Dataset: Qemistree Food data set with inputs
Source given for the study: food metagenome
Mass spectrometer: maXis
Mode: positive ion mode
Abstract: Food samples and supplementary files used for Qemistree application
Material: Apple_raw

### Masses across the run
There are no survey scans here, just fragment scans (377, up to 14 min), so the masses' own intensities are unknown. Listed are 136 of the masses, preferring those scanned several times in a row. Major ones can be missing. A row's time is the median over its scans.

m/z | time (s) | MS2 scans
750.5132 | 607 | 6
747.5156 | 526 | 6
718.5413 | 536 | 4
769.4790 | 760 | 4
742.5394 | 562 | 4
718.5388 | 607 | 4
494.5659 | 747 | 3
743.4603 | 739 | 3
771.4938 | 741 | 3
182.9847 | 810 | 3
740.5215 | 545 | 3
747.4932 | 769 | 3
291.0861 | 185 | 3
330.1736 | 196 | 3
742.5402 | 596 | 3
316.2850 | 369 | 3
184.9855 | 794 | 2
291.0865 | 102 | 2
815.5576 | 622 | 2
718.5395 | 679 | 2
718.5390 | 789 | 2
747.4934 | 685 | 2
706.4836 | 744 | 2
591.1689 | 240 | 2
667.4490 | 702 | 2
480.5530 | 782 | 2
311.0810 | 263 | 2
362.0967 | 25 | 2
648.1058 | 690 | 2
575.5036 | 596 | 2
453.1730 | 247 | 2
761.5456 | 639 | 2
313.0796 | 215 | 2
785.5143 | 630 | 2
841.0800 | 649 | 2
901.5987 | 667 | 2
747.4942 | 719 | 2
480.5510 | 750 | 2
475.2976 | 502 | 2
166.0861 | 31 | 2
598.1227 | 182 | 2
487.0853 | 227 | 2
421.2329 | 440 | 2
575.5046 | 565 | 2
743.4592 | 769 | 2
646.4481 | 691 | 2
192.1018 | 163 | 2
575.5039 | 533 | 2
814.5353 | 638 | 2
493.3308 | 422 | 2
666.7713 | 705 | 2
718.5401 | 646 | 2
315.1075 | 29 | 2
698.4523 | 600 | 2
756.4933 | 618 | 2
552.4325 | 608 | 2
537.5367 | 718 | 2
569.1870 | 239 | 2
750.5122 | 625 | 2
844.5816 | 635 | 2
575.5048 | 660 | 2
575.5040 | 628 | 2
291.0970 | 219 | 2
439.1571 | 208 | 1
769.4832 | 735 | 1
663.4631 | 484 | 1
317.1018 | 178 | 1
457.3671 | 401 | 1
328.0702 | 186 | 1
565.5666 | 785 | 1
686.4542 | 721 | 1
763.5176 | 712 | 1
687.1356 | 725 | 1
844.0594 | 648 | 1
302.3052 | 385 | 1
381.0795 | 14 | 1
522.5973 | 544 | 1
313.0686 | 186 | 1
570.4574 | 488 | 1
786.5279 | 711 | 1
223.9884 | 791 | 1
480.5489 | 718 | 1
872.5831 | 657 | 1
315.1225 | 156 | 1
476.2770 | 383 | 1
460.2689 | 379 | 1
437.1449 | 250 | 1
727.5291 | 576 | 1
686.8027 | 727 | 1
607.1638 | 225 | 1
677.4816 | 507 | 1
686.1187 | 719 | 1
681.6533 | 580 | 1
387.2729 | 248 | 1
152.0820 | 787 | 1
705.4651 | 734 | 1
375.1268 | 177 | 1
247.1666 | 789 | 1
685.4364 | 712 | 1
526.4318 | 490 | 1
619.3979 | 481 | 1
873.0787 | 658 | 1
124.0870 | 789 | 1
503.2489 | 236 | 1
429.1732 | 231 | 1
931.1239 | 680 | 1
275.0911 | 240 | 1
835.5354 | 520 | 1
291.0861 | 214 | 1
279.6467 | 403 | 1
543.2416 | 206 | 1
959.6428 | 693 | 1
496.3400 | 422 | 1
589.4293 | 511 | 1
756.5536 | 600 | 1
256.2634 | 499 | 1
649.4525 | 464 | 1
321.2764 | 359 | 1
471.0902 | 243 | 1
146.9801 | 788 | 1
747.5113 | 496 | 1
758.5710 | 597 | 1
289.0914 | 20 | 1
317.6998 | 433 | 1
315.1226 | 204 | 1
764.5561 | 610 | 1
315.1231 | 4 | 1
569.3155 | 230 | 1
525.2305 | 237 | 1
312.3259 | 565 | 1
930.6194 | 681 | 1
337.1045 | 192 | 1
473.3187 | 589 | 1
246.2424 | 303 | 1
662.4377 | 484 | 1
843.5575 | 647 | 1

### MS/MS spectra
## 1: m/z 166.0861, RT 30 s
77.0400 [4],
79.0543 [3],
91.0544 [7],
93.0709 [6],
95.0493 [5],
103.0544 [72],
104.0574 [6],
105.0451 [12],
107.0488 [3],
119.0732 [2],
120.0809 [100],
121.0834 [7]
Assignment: Putatively Phenylalanine (C9H11NO2, [M+H]+): NC(Cc1ccccc1)C(=O)O. Belongs to Organic acids and derivatives > Carboxylic acids and derivatives.
Annotated peaks: 79.0543 = C6H7+ | 91.0544 = C7H7+ benzyl/tropylium | 93.0709 = C7H9+ | 95.0493 = C6H7O+ | 103.0544 = C8H7+ | 120.0809 = C8H10N+ phenylalanine immonium

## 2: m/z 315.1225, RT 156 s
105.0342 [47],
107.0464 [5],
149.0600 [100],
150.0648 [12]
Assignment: [M+H]+ of C18H18O5; probably Diethylene glycol dibenzoate, O=C(OCCOCCOC(=O)c1ccccc1)c1ccccc1 or a near isomer. Confidence 0.89.
Annotated peaks: 105.0342 = C7H5O+ | 149.0600 = C9H9O2+
Ranked candidates for C18H18O5 [M+H]+: 42% Diethylene glycol dibenzoate, O=C(OCCOCCOC(=O)c1ccccc1)c1ccccc1 | 58% none of these

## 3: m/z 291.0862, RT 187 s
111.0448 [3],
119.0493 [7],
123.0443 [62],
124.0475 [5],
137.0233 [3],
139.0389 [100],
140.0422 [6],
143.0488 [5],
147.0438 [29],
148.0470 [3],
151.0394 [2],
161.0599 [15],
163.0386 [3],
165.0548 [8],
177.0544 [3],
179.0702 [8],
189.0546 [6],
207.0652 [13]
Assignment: C15H14O6, seen as [M+H]+. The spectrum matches epicatechin, Oc1cc(O)c2c(c1)OC(c1ccc(O)c(O)c1)C(O)C2 (MSI level 2). The isomer 3`,4,4`,5,7-Pentahydroxyflavan (Oc1cc(O)c2c(c1)OC(c1ccc(O)c(O)c1)CC2O) fits about as well. Compound class: Phenylpropanoids and polyketides > Flavonoids.
Annotated peaks: 111.0448 = C6H7O2+ | 119.0493 = C8H7O+ | 123.0443 = C7H7O2+ | 137.0233 = C7H5O3+ | 139.0389 = C7H7O3+ | 143.0488 = C10H7O+ | 147.0438 = C9H7O2+ | 151.0394 = C8H7O3+ | 161.0599 = C10H9O2+ | 163.0386 = C9H7O3+ | 165.0548 = C9H9O3+ | 177.0544 = C10H9O3+ | 179.0702 = C10H11O3+ | 189.0546 = C11H9O3+ | 207.0652 = C11H11O4+

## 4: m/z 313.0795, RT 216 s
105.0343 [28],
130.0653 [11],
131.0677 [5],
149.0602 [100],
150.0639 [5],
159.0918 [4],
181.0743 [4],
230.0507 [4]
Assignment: [M+Na]+ of C14H14N2O5; best candidate, uncertain: Malonyltryptophan, O=C(O)CC(=O)NC(Cc1c[nH]c2ccccc12)C(=O)O. Confidence 0.63. Likely class: Carboxylic acids and derivatives. Another ion of the same compound would help confirm this.
Annotated peaks: 105.0343 = C7H5O+ | 130.0653 = C9H8N+ | 149.0602 = C9H9O2+ | 159.0918 = C10H11N2+

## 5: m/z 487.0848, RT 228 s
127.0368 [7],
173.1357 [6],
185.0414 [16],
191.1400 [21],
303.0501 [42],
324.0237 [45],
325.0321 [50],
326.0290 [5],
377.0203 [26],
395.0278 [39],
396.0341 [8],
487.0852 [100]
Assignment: Hyperoside, O=c1c(OC2OC(CO)C(O)C(O)C2O)c(-c2ccc(O)c(O)c2)oc2cc(O)cc(O)c12 or a close isomer (C21H20O12, [M+Na]+). Confidence 0.93. Likely class: Flavonoids.
Annotated peaks: 127.0368 = C4H8NaO3+ | 185.0414 = C6H10NaO5+ | 303.0501 = C15H11O7+ | 324.0237 = C15H9NaO7+• | 325.0321 = C15H10NaO7+ | 487.0852 = C21H20NaO12+ precursor
Ranked candidates for C21H20O12 [M+Na]+: 40% Hyperoside, O=c1c(OC2OC(CO)C(O)C(O)C2O)c(-c2ccc(O)c(O)c2)oc2cc(O)cc(O)c12 | 4% Spiraeoside, O=c1c(O)c(-c2ccc(OC3OC(CO)C(O)C(O)C3O)c(O)c2)oc2cc(O)cc(O)c12 | 56% none of these

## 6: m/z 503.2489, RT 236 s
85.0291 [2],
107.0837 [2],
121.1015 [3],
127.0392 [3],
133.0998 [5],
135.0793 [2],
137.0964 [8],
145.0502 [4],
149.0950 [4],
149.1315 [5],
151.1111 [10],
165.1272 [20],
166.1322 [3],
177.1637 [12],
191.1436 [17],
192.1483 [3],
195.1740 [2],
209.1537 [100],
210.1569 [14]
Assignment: [M+H]+ of C24H38O11; a weak lead is CC1=C(C=CC(C)OC2OC(COC3OCC(O)C(O)C3O)C(O)C(O)C2O)C(C)(C)CC(=O)C1 or something close to it. Confidence 0.51. Likely class: Fatty Acyls.
Annotated peaks: 137.0964 = C9H13O+ | 151.1111 = C10H15O+ | 165.1272 = C11H17O+ | 177.1637 = C13H21+ | 191.1436 = C13H19O+ | 209.1537 = C13H21O2+
Ranked candidates for C24H38O11 [M+H]+: 25% CC1=C(C=CC(C)OC2OC(COC3OCC(O)C(O)C3O)C(O)C(O)C2O)C(C)(C)CC(=O)C1 | 7% CC1=CC(=O)CC(C)(C)C1C=CC(C)OC1OC(COC2OC(CO)C(O)C2O)C(O)C(O)C1O | 5% CC1=C(C=CC(C)OC2OC(CO)C(O)C(O)C2OC2OCC(O)(CO)C2O)C(C)(C)CC(=O)C1 | 3% 3-Oxo-alpha-ionol 9-[apiosyl-(1->6)-glucoside], CC1=CC(=O)CC(C)(C)C1C=CC(C)OC1OC(COC2OCC(O)(CO)C2O)C(O)C(O)C1O | 60% none of these

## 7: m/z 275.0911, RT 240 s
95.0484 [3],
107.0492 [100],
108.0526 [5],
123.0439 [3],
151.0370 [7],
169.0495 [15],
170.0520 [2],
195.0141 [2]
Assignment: phloretin, O=C(CCc1ccc(O)cc1)c1c(O)cc(O)cc1O; C15H14O5, [M+H]+. No standard was run. Confidence 0.93. Likely class: Linear 1,3-diarylpropanoids.
Annotated peaks: 107.0492 = C7H7O+ hydroxybenzyl | 169.0495 = C8H9O4+
Ranked candidates for C15H14O5 [M+H]+: 93% phloretin, O=C(CCc1ccc(O)cc1)c1c(O)cc(O)cc1O | 7% none of these

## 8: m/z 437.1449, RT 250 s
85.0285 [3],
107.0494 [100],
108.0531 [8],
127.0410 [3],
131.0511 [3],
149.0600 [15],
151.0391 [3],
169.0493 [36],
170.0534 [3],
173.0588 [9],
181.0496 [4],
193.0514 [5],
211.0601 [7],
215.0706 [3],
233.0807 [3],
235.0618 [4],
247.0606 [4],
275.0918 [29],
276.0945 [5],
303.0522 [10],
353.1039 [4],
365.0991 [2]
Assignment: [M+H]+ of Phloridzin (C21H24O10); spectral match. O=C(CCc1ccc(O)cc1)c1c(O)cc(O)cc1OC1OC(CO)C(O)C(O)C1O Isomers are not excluded. Compound class: Flavonoids.
Annotated peaks: 85.0285 = C4H5O2+ | 107.0494 = C7H7O+ | 149.0600 = C9H9O2+ | 151.0391 = C8H7O3+ | 169.0493 = C8H9O4+ | 173.0588 = C11H9O2+ | 181.0496 = C9H9O4+ | 211.0601 = C10H11O5+ | 215.0706 = C13H11O3+ | 233.0807 = C13H13O4+ | 247.0606 = C13H11O5+ | 275.0918 = C15H15O5+ | 353.1039 = C20H17O6+

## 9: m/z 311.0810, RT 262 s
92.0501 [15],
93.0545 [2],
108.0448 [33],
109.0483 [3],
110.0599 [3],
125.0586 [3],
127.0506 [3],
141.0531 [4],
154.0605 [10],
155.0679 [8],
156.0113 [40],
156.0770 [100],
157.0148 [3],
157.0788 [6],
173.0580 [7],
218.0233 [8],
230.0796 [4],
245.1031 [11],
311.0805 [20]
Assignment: [M+H]+ of C12H14N4O4S, probably Sulfadimethoxine, COc1cc(NS(=O)(=O)c2ccc(N)cc2)nc(OC)n1. Confidence 0.79. Likely class: Benzene and substituted derivatives.
Annotated peaks: 92.0501 = C6H6N+ | 108.0448 = C6H6NO+ | 154.0605 = C6H8N3O2+ | 156.0113 = C6H6NO2S+ | 156.0770 = C6H10N3O2+ | 218.0233 = C6H8N3O4S+ | 245.1031 = C12H13N4O2+ | 311.0805 = C12H15N4O4S+ precursor
Ranked candidates for C12H14N4O4S [M+H]+: 79% Sulfadimethoxine, COc1cc(NS(=O)(=O)c2ccc(N)cc2)nc(OC)n1 | 9% sulphamoprine, COc1cc(OC)nc(NS(=O)(=O)c2ccc(N)cc2)n1 | 5% Sulfadoxine, COc1ncnc(NS(=O)(=O)c2ccc(N)cc2)c1OC | 7% none of these

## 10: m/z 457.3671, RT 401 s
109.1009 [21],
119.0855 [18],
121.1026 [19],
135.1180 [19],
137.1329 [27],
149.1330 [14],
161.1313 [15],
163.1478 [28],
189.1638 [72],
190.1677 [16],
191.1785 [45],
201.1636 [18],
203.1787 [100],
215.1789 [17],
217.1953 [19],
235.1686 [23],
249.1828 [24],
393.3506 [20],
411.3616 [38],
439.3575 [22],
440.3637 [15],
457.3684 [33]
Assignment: Formula C30H48O3, ion [M+H]+. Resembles Oleanolic acid (C12(C)CCC(O)C(C)(C)C1CCC1(C)C2CC=C2C3CC(C)(C)CCC3(C(=O)O)CCC21C) but not peak for peak; possibly an isomer. Alternative with the same formula: Ursolic acid (CC1CCC2(C(=O)O)CCC3(C)C(=CCC4C5(C)CCC(O)C(C)(C)C5CCC43C)C2C1C). Compound class: Lipids and lipid-like molecules > Prenol lipids.
Annotated peaks: 109.1009 = C8H13+ | 119.0855 = C9H11+ | 149.1330 = C11H17+ | 163.1478 = C12H19+ | 189.1638 = C14H21+ | 191.1785 = C14H23+ | 201.1636 = C15H21+ | 203.1787 = C15H23+ | 215.1789 = C16H23+ | 217.1953 = C16H25+ | 393.3506 = C29H45+ | 411.3616 = C29H47O+ | 439.3575 = C30H47O2+ | 457.3684 = C30H49O3+ precursor

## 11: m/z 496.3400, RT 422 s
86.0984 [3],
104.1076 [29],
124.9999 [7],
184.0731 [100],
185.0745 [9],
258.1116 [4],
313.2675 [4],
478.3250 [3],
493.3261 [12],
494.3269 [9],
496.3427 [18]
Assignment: LPC 16:0, C24H50NO7P, [M+H]+; lysophosphatidylcholine by its class-specific fragments.
Annotated peaks: 104.1076 = C5H14NO+ | 124.9999 = C2H6O4P+ | 184.0731 = C5H15NO4P+ | 496.3427 = C24H51NO7P+ precursor

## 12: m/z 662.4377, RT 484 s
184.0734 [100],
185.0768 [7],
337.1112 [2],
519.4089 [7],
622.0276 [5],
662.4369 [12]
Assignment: Probably PS O-28:2, C34H64NO9P, as [M+H]+. Confidence 0.73.
Annotated peaks: 184.0734 = C5H15NO4P+ | 662.4369 = C34H65NO9P+ precursor

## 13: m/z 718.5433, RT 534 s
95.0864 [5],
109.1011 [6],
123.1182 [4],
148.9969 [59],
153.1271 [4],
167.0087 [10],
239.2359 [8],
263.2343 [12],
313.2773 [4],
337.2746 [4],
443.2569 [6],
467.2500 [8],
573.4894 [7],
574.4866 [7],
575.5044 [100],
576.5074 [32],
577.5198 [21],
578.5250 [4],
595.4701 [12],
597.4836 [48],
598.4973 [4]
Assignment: 1-palmitoyl-2-linoleoyl-glycero-3-phosphoethanol, CCCCCC=CCC=CCCCCCCCC(=O)OC(COC(=O)CCCCCCCCCCCCCCC)COP(=O)(O)OCC or a close isomer (C39H73O8P, [M+NH4]+). Confidence 0.93. Likely class: Glycerophospholipids.
Annotated peaks: 95.0864 = C7H11+ | 109.1011 = C8H13+ | 239.2359 = C16H31O+ | 573.4894 = C37H65O4+ | 575.5044 = C37H67O4+ | 577.5198 = C37H69O4+ | 595.4701 = C32H68O7P+ | 597.4836 = C32H70O7P+
Ranked candidates for C39H73O8P [M+NH4]+: 35% 1-palmitoyl-2-linoleoyl-glycero-3-phosphoethanol, CCCCCC=CCC=CCCCCCCCC(=O)OC(COC(=O)CCCCCCCCCCCCCCC)COP(=O)(O)OCC | 8% CCCCCC=CCC=CCCCCCCCC(=O)OCC(COP(=O)(O)OCC)OC(=O)CCCCCCCCCCCCCCC | 57% none of these

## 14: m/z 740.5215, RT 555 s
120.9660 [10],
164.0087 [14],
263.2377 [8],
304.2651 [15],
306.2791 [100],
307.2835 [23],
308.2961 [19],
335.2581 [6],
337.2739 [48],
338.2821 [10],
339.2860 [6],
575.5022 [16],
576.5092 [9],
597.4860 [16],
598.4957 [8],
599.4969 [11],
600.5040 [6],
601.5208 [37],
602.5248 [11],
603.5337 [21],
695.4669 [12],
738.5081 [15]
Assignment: LNAPE 18:2/N-18:2, CCCCCC=CCC=CCCCCCCCC(=O)NCCOP(=O)(O)OCC(O)COC(=O)CCCCCCCC=CCC=CCCCCC or a close isomer (C41H74NO8P, [M+H]+). Confidence 0.92. Likely class: Glycerophospholipids.
Annotated peaks: 263.2377 = C18H31O+ | 304.2651 = C20H34NO+ | 306.2791 = C20H36NO+ | 308.2961 = C20H38NO+ | 335.2581 = C21H35O3+ | 337.2739 = C21H37O3+ | 338.2821 = C17H41NO3P+ | 575.5022 = C37H67O4+ | 576.5092 = C33H71NO4P+ | 598.4957 = C35H69NO4P+ | 601.5208 = C39H69O4+ | 603.5337 = C39H71O4+ | 695.4669 = C39H68O8P+
Ranked candidates for C41H74NO8P [M+H]+: 36% LNAPE 18:2/N-18:2, CCCCCC=CCC=CCCCCCCCC(=O)NCCOP(=O)(O)OCC(O)COC(=O)CCCCCCCC=CCC=CCCCCC | 64% none of these

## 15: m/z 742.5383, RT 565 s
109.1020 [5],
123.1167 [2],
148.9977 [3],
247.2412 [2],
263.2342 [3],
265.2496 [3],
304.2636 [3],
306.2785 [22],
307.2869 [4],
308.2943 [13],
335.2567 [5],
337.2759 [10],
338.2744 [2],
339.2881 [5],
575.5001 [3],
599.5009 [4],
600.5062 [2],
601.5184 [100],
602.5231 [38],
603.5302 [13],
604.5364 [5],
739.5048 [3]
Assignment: Fragments are those of a phosphatidylethanolamine. Mass fits PE 36:3, C41H76NO8P, as [M+H]+. Only the total of carbons and double bonds is known.
Annotated peaks: 109.1020 = C8H13+ | 306.2785 = C20H36NO+ | 308.2943 = C20H38NO+ | 335.2567 = C21H35O3+ | 339.2881 = C21H39O3+ | 599.5009 = C39H67O4+ | 601.5184 = C39H69O4+

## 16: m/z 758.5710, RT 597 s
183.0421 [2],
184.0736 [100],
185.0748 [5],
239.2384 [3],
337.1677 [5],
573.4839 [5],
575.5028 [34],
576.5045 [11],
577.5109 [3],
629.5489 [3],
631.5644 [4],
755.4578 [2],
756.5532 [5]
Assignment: Lipid: PC 34:2 (C42H80NO8P, [M+H]+).
Annotated peaks: 184.0736 = C5H15NO4P+ | 575.5028 = C37H67O4+

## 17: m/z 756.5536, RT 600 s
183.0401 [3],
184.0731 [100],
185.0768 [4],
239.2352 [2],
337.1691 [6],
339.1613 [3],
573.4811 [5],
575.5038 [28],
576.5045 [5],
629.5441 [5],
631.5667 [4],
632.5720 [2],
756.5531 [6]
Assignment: Lipid: PC 34:3 (C42H78NO8P, [M+H]+).
Annotated peaks: 184.0731 = C5H15NO4P+ | 575.5038 = C37H67O4+ | 631.5667 = C41H75O4+ | 756.5531 = C42H79NO8P+ precursor

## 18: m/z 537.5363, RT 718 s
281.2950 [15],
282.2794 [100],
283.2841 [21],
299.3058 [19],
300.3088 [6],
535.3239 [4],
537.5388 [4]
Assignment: [M+H]+ of C34H68N2O2; a weak lead is N-[2-(hexadecanoylamino)ethyl]hexadecanamide, CCCCCCCCCCCCCCCC(=O)NCCNC(=O)CCCCCCCCCCCCCCC or something close to it. Confidence 0.68. Likely class: Fatty Acyls.
Annotated peaks: 281.2950 = C18H37N2+ | 282.2794 = C18H36NO+ | 299.3058 = C18H39N2O+ | 537.5388 = C34H69N2O2+ precursor

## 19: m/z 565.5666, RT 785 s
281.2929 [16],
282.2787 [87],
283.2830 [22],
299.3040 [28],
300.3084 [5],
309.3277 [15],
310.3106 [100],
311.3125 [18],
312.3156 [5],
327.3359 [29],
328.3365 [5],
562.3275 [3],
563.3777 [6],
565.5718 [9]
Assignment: [M+H]+ of C36H72N2O2; probably N-[2-(hexadecanoylamino)ethyl]octadecanamide, CCCCCCCCCCCCCCCCCC(=O)NCCNC(=O)CCCCCCCCCCCCCCC or a near isomer. Confidence 0.73. Likely class: Fatty Acyls.
Annotated peaks: 282.2787 = C18H36NO+ | 299.3040 = C18H39N2O+ | 309.3277 = C20H41N2+ | 310.3106 = C20H40NO+ | 327.3359 = C20H43N2O+ | 565.5718 = C36H73N2O2+ precursor

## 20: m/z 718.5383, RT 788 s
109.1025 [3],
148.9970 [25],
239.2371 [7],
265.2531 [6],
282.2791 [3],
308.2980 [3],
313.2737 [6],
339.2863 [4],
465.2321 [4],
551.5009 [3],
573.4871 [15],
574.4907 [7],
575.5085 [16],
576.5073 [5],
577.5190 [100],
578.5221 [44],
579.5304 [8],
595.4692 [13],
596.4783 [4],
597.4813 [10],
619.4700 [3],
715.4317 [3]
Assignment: PE 34:1, C39H76NO8P, [M+H]+; phosphatidylethanolamine by its class-specific fragments.
Annotated peaks: 239.2371 = C16H31O+ | 265.2531 = C18H33O+ | 313.2737 = C19H37O3+ | 573.4871 = C37H65O4+ | 577.5190 = C37H69O4+ | 595.4692 = C32H68O7P+

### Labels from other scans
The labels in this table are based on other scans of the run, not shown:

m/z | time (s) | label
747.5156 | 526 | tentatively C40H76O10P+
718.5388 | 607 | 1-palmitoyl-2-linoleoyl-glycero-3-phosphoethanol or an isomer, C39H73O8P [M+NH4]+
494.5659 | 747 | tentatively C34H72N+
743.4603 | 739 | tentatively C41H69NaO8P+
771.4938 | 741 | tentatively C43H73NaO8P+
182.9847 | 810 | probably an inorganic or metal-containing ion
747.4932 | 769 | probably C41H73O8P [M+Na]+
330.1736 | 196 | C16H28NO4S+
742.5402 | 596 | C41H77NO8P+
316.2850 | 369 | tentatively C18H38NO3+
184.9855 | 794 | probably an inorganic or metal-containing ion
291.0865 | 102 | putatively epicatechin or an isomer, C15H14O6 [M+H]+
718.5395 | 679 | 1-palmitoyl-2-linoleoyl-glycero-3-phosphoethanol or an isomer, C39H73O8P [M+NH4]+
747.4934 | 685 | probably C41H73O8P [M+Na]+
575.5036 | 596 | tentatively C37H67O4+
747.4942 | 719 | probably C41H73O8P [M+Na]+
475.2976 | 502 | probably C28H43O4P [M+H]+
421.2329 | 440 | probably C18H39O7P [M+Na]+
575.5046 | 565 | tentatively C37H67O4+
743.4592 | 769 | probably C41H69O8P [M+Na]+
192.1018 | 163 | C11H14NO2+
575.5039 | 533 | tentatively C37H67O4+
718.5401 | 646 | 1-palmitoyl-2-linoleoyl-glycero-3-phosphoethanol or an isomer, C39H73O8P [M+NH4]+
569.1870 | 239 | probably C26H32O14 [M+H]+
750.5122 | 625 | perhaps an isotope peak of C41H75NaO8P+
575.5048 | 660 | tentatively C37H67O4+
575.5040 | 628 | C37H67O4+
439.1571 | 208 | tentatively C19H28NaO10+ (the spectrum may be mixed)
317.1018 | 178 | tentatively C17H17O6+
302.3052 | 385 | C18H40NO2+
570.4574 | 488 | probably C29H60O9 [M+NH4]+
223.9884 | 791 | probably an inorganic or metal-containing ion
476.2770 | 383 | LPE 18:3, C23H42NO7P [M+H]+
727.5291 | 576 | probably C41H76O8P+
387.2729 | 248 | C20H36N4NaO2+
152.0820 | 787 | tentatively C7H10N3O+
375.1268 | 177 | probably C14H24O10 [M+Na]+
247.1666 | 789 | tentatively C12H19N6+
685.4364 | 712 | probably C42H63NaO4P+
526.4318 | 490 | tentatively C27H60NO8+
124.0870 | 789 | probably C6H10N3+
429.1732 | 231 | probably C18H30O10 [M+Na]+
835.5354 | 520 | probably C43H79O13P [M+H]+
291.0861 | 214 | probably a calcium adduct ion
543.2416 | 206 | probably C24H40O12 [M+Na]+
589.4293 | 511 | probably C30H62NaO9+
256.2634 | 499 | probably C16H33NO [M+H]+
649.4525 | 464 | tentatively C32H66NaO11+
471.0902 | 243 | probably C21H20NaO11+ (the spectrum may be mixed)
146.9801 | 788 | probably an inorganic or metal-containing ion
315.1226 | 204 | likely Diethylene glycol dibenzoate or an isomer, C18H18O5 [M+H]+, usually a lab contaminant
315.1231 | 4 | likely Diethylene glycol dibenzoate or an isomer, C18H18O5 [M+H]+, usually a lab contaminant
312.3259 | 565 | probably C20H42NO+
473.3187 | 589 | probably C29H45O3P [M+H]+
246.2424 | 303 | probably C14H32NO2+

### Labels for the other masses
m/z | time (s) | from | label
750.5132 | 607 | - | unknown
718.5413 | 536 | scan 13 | 1-palmitoyl-2-linoleoyl-glycero-3-phosphoethanol or an isomer, C39H73O8P [M+NH4]+
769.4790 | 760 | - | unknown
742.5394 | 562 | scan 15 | PE 36:3, C41H76NO8P [M+H]+
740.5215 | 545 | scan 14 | LNAPE 18:2/N-18:2 or an isomer, C41H74NO8P [M+H]+
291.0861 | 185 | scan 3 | putatively epicatechin or an isomer, C15H14O6 [M+H]+
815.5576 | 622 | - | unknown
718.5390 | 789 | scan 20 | PE 34:1, C39H76NO8P [M+H]+
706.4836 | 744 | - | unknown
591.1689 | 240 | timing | probably [M+Na]+ of the molecule that gives 569.1870 (C26H32O14)
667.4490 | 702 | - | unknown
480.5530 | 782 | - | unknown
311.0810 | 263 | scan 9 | likely Sulfadimethoxine, C12H14N4O4S [M+H]+, often an added standard
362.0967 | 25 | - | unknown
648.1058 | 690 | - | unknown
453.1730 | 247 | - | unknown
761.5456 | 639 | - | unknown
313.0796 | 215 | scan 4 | tentatively Malonyltryptophan, C14H14N2O5 [M+Na]+
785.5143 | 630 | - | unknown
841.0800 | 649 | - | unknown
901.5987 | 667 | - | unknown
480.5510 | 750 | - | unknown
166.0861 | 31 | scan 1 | putatively Phenylalanine, C9H11NO2 [M+H]+
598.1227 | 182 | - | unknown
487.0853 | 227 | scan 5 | Hyperoside or an isomer, C21H20O12 [M+Na]+
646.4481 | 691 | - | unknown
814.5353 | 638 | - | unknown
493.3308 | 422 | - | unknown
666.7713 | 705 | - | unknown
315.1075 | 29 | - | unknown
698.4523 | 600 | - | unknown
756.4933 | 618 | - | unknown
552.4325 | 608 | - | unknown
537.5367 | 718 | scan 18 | tentatively N-[2-(hexadecanoylamino)ethyl]hexadecanamide or an isomer, C34H68N2O2 [M+H]+, usually a lab contaminant
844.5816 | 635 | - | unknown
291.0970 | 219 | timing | probably [M+H]+ of the molecule that gives 313.0796 (tentatively Malonyltryptophan)
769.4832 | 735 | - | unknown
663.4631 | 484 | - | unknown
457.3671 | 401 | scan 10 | tentatively Oleanolic acid or an isomer, C30H48O3 [M+H]+
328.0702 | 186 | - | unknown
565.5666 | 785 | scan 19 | likely N-[2-(hexadecanoylamino)ethyl]octadecanamide or an isomer, C36H72N2O2 [M+H]+, usually a lab contaminant
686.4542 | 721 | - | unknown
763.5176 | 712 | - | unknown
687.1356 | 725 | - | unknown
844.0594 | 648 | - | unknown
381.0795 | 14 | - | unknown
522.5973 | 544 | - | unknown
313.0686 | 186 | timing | probably [M+Na]+ of the molecule that gives 291.0861 (putatively epicatechin or an isomer)
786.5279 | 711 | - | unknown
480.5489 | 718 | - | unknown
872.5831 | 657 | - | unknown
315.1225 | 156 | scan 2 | likely Diethylene glycol dibenzoate or an isomer, C18H18O5 [M+H]+, usually a lab contaminant
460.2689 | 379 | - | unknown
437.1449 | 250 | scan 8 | putatively Phloridzin or an isomer, C21H24O10 [M+H]+
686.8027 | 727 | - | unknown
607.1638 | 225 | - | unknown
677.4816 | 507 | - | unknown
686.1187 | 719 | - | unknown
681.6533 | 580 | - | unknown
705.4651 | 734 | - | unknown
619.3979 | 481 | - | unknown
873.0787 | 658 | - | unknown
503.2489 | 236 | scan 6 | tentatively CC1=C(C=CC(C)OC2OC(COC3OCC(O)C(O)C3O)C(O)C(O)C2O)C(C)(C)CC(=O)C1 or an isomer, C24H38O11 [M+H]+
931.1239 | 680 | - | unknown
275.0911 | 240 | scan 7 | phloretin, C15H14O5 [M+H]+
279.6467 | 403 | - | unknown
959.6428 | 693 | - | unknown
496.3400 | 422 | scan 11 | LPC 16:0, C24H50NO7P [M+H]+
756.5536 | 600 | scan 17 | PC 34:3, C42H78NO8P [M+H]+
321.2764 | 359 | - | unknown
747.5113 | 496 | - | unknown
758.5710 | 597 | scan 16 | PC 34:2, C42H80NO8P [M+H]+
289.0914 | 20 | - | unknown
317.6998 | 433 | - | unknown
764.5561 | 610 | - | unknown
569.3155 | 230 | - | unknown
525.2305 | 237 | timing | probably [M+Na]+ of the molecule that gives 503.2489 (C24H38O11)
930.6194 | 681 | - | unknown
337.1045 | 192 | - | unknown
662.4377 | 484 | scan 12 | likely PS O-28:2, C34H64NO9P [M+H]+
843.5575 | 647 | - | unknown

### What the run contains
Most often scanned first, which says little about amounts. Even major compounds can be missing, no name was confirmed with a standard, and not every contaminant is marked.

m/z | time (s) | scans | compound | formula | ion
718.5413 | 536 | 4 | 1-palmitoyl-2-linoleoyl-glycero-3-phosphoethanol or an isomer | C39H73O8P | [M+NH4]+
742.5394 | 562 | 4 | PE 36:3 | C41H76NO8P | [M+H]+
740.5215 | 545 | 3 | LNAPE 18:2/N-18:2 or an isomer | C41H74NO8P | [M+H]+
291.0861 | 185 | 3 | putatively epicatechin or an isomer | C15H14O6 | [M+H]+
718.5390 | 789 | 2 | PE 34:1 | C39H76NO8P | [M+H]+
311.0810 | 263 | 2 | likely Sulfadimethoxine, often an added standard | C12H14N4O4S | [M+H]+
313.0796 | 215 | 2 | tentatively Malonyltryptophan | C14H14N2O5 | [M+Na]+
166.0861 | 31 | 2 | putatively Phenylalanine | C9H11NO2 | [M+H]+
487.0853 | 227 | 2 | Hyperoside or an isomer | C21H20O12 | [M+Na]+
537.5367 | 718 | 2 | tentatively N-[2-(hexadecanoylamino)ethyl]hexadecanamide or an isomer, usually a lab contaminant | C34H68N2O2 | [M+H]+
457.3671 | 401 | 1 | tentatively Oleanolic acid or an isomer | C30H48O3 | [M+H]+
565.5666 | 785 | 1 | likely N-[2-(hexadecanoylamino)ethyl]octadecanamide or an isomer, usually a lab contaminant | C36H72N2O2 | [M+H]+
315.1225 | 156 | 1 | likely Diethylene glycol dibenzoate or an isomer, usually a lab contaminant | C18H18O5 | [M+H]+
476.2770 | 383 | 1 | LPE 18:3 | C23H42NO7P | [M+H]+
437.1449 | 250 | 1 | putatively Phloridzin or an isomer | C21H24O10 | [M+H]+
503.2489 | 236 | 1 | tentatively CC1=C(C=CC(C)OC2OC(COC3OCC(O)C(O)C3O)C(O)C(O)C2O)C(C)(C)CC(=O)C1 or an isomer | C24H38O11 | [M+H]+
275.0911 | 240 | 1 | phloretin | C15H14O5 | [M+H]+
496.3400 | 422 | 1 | LPC 16:0 | C24H50NO7P | [M+H]+
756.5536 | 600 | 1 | PC 34:3 | C42H78NO8P | [M+H]+
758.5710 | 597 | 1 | PC 34:2 | C42H80NO8P | [M+H]+
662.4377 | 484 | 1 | likely PS O-28:2 | C34H64NO9P | [M+H]+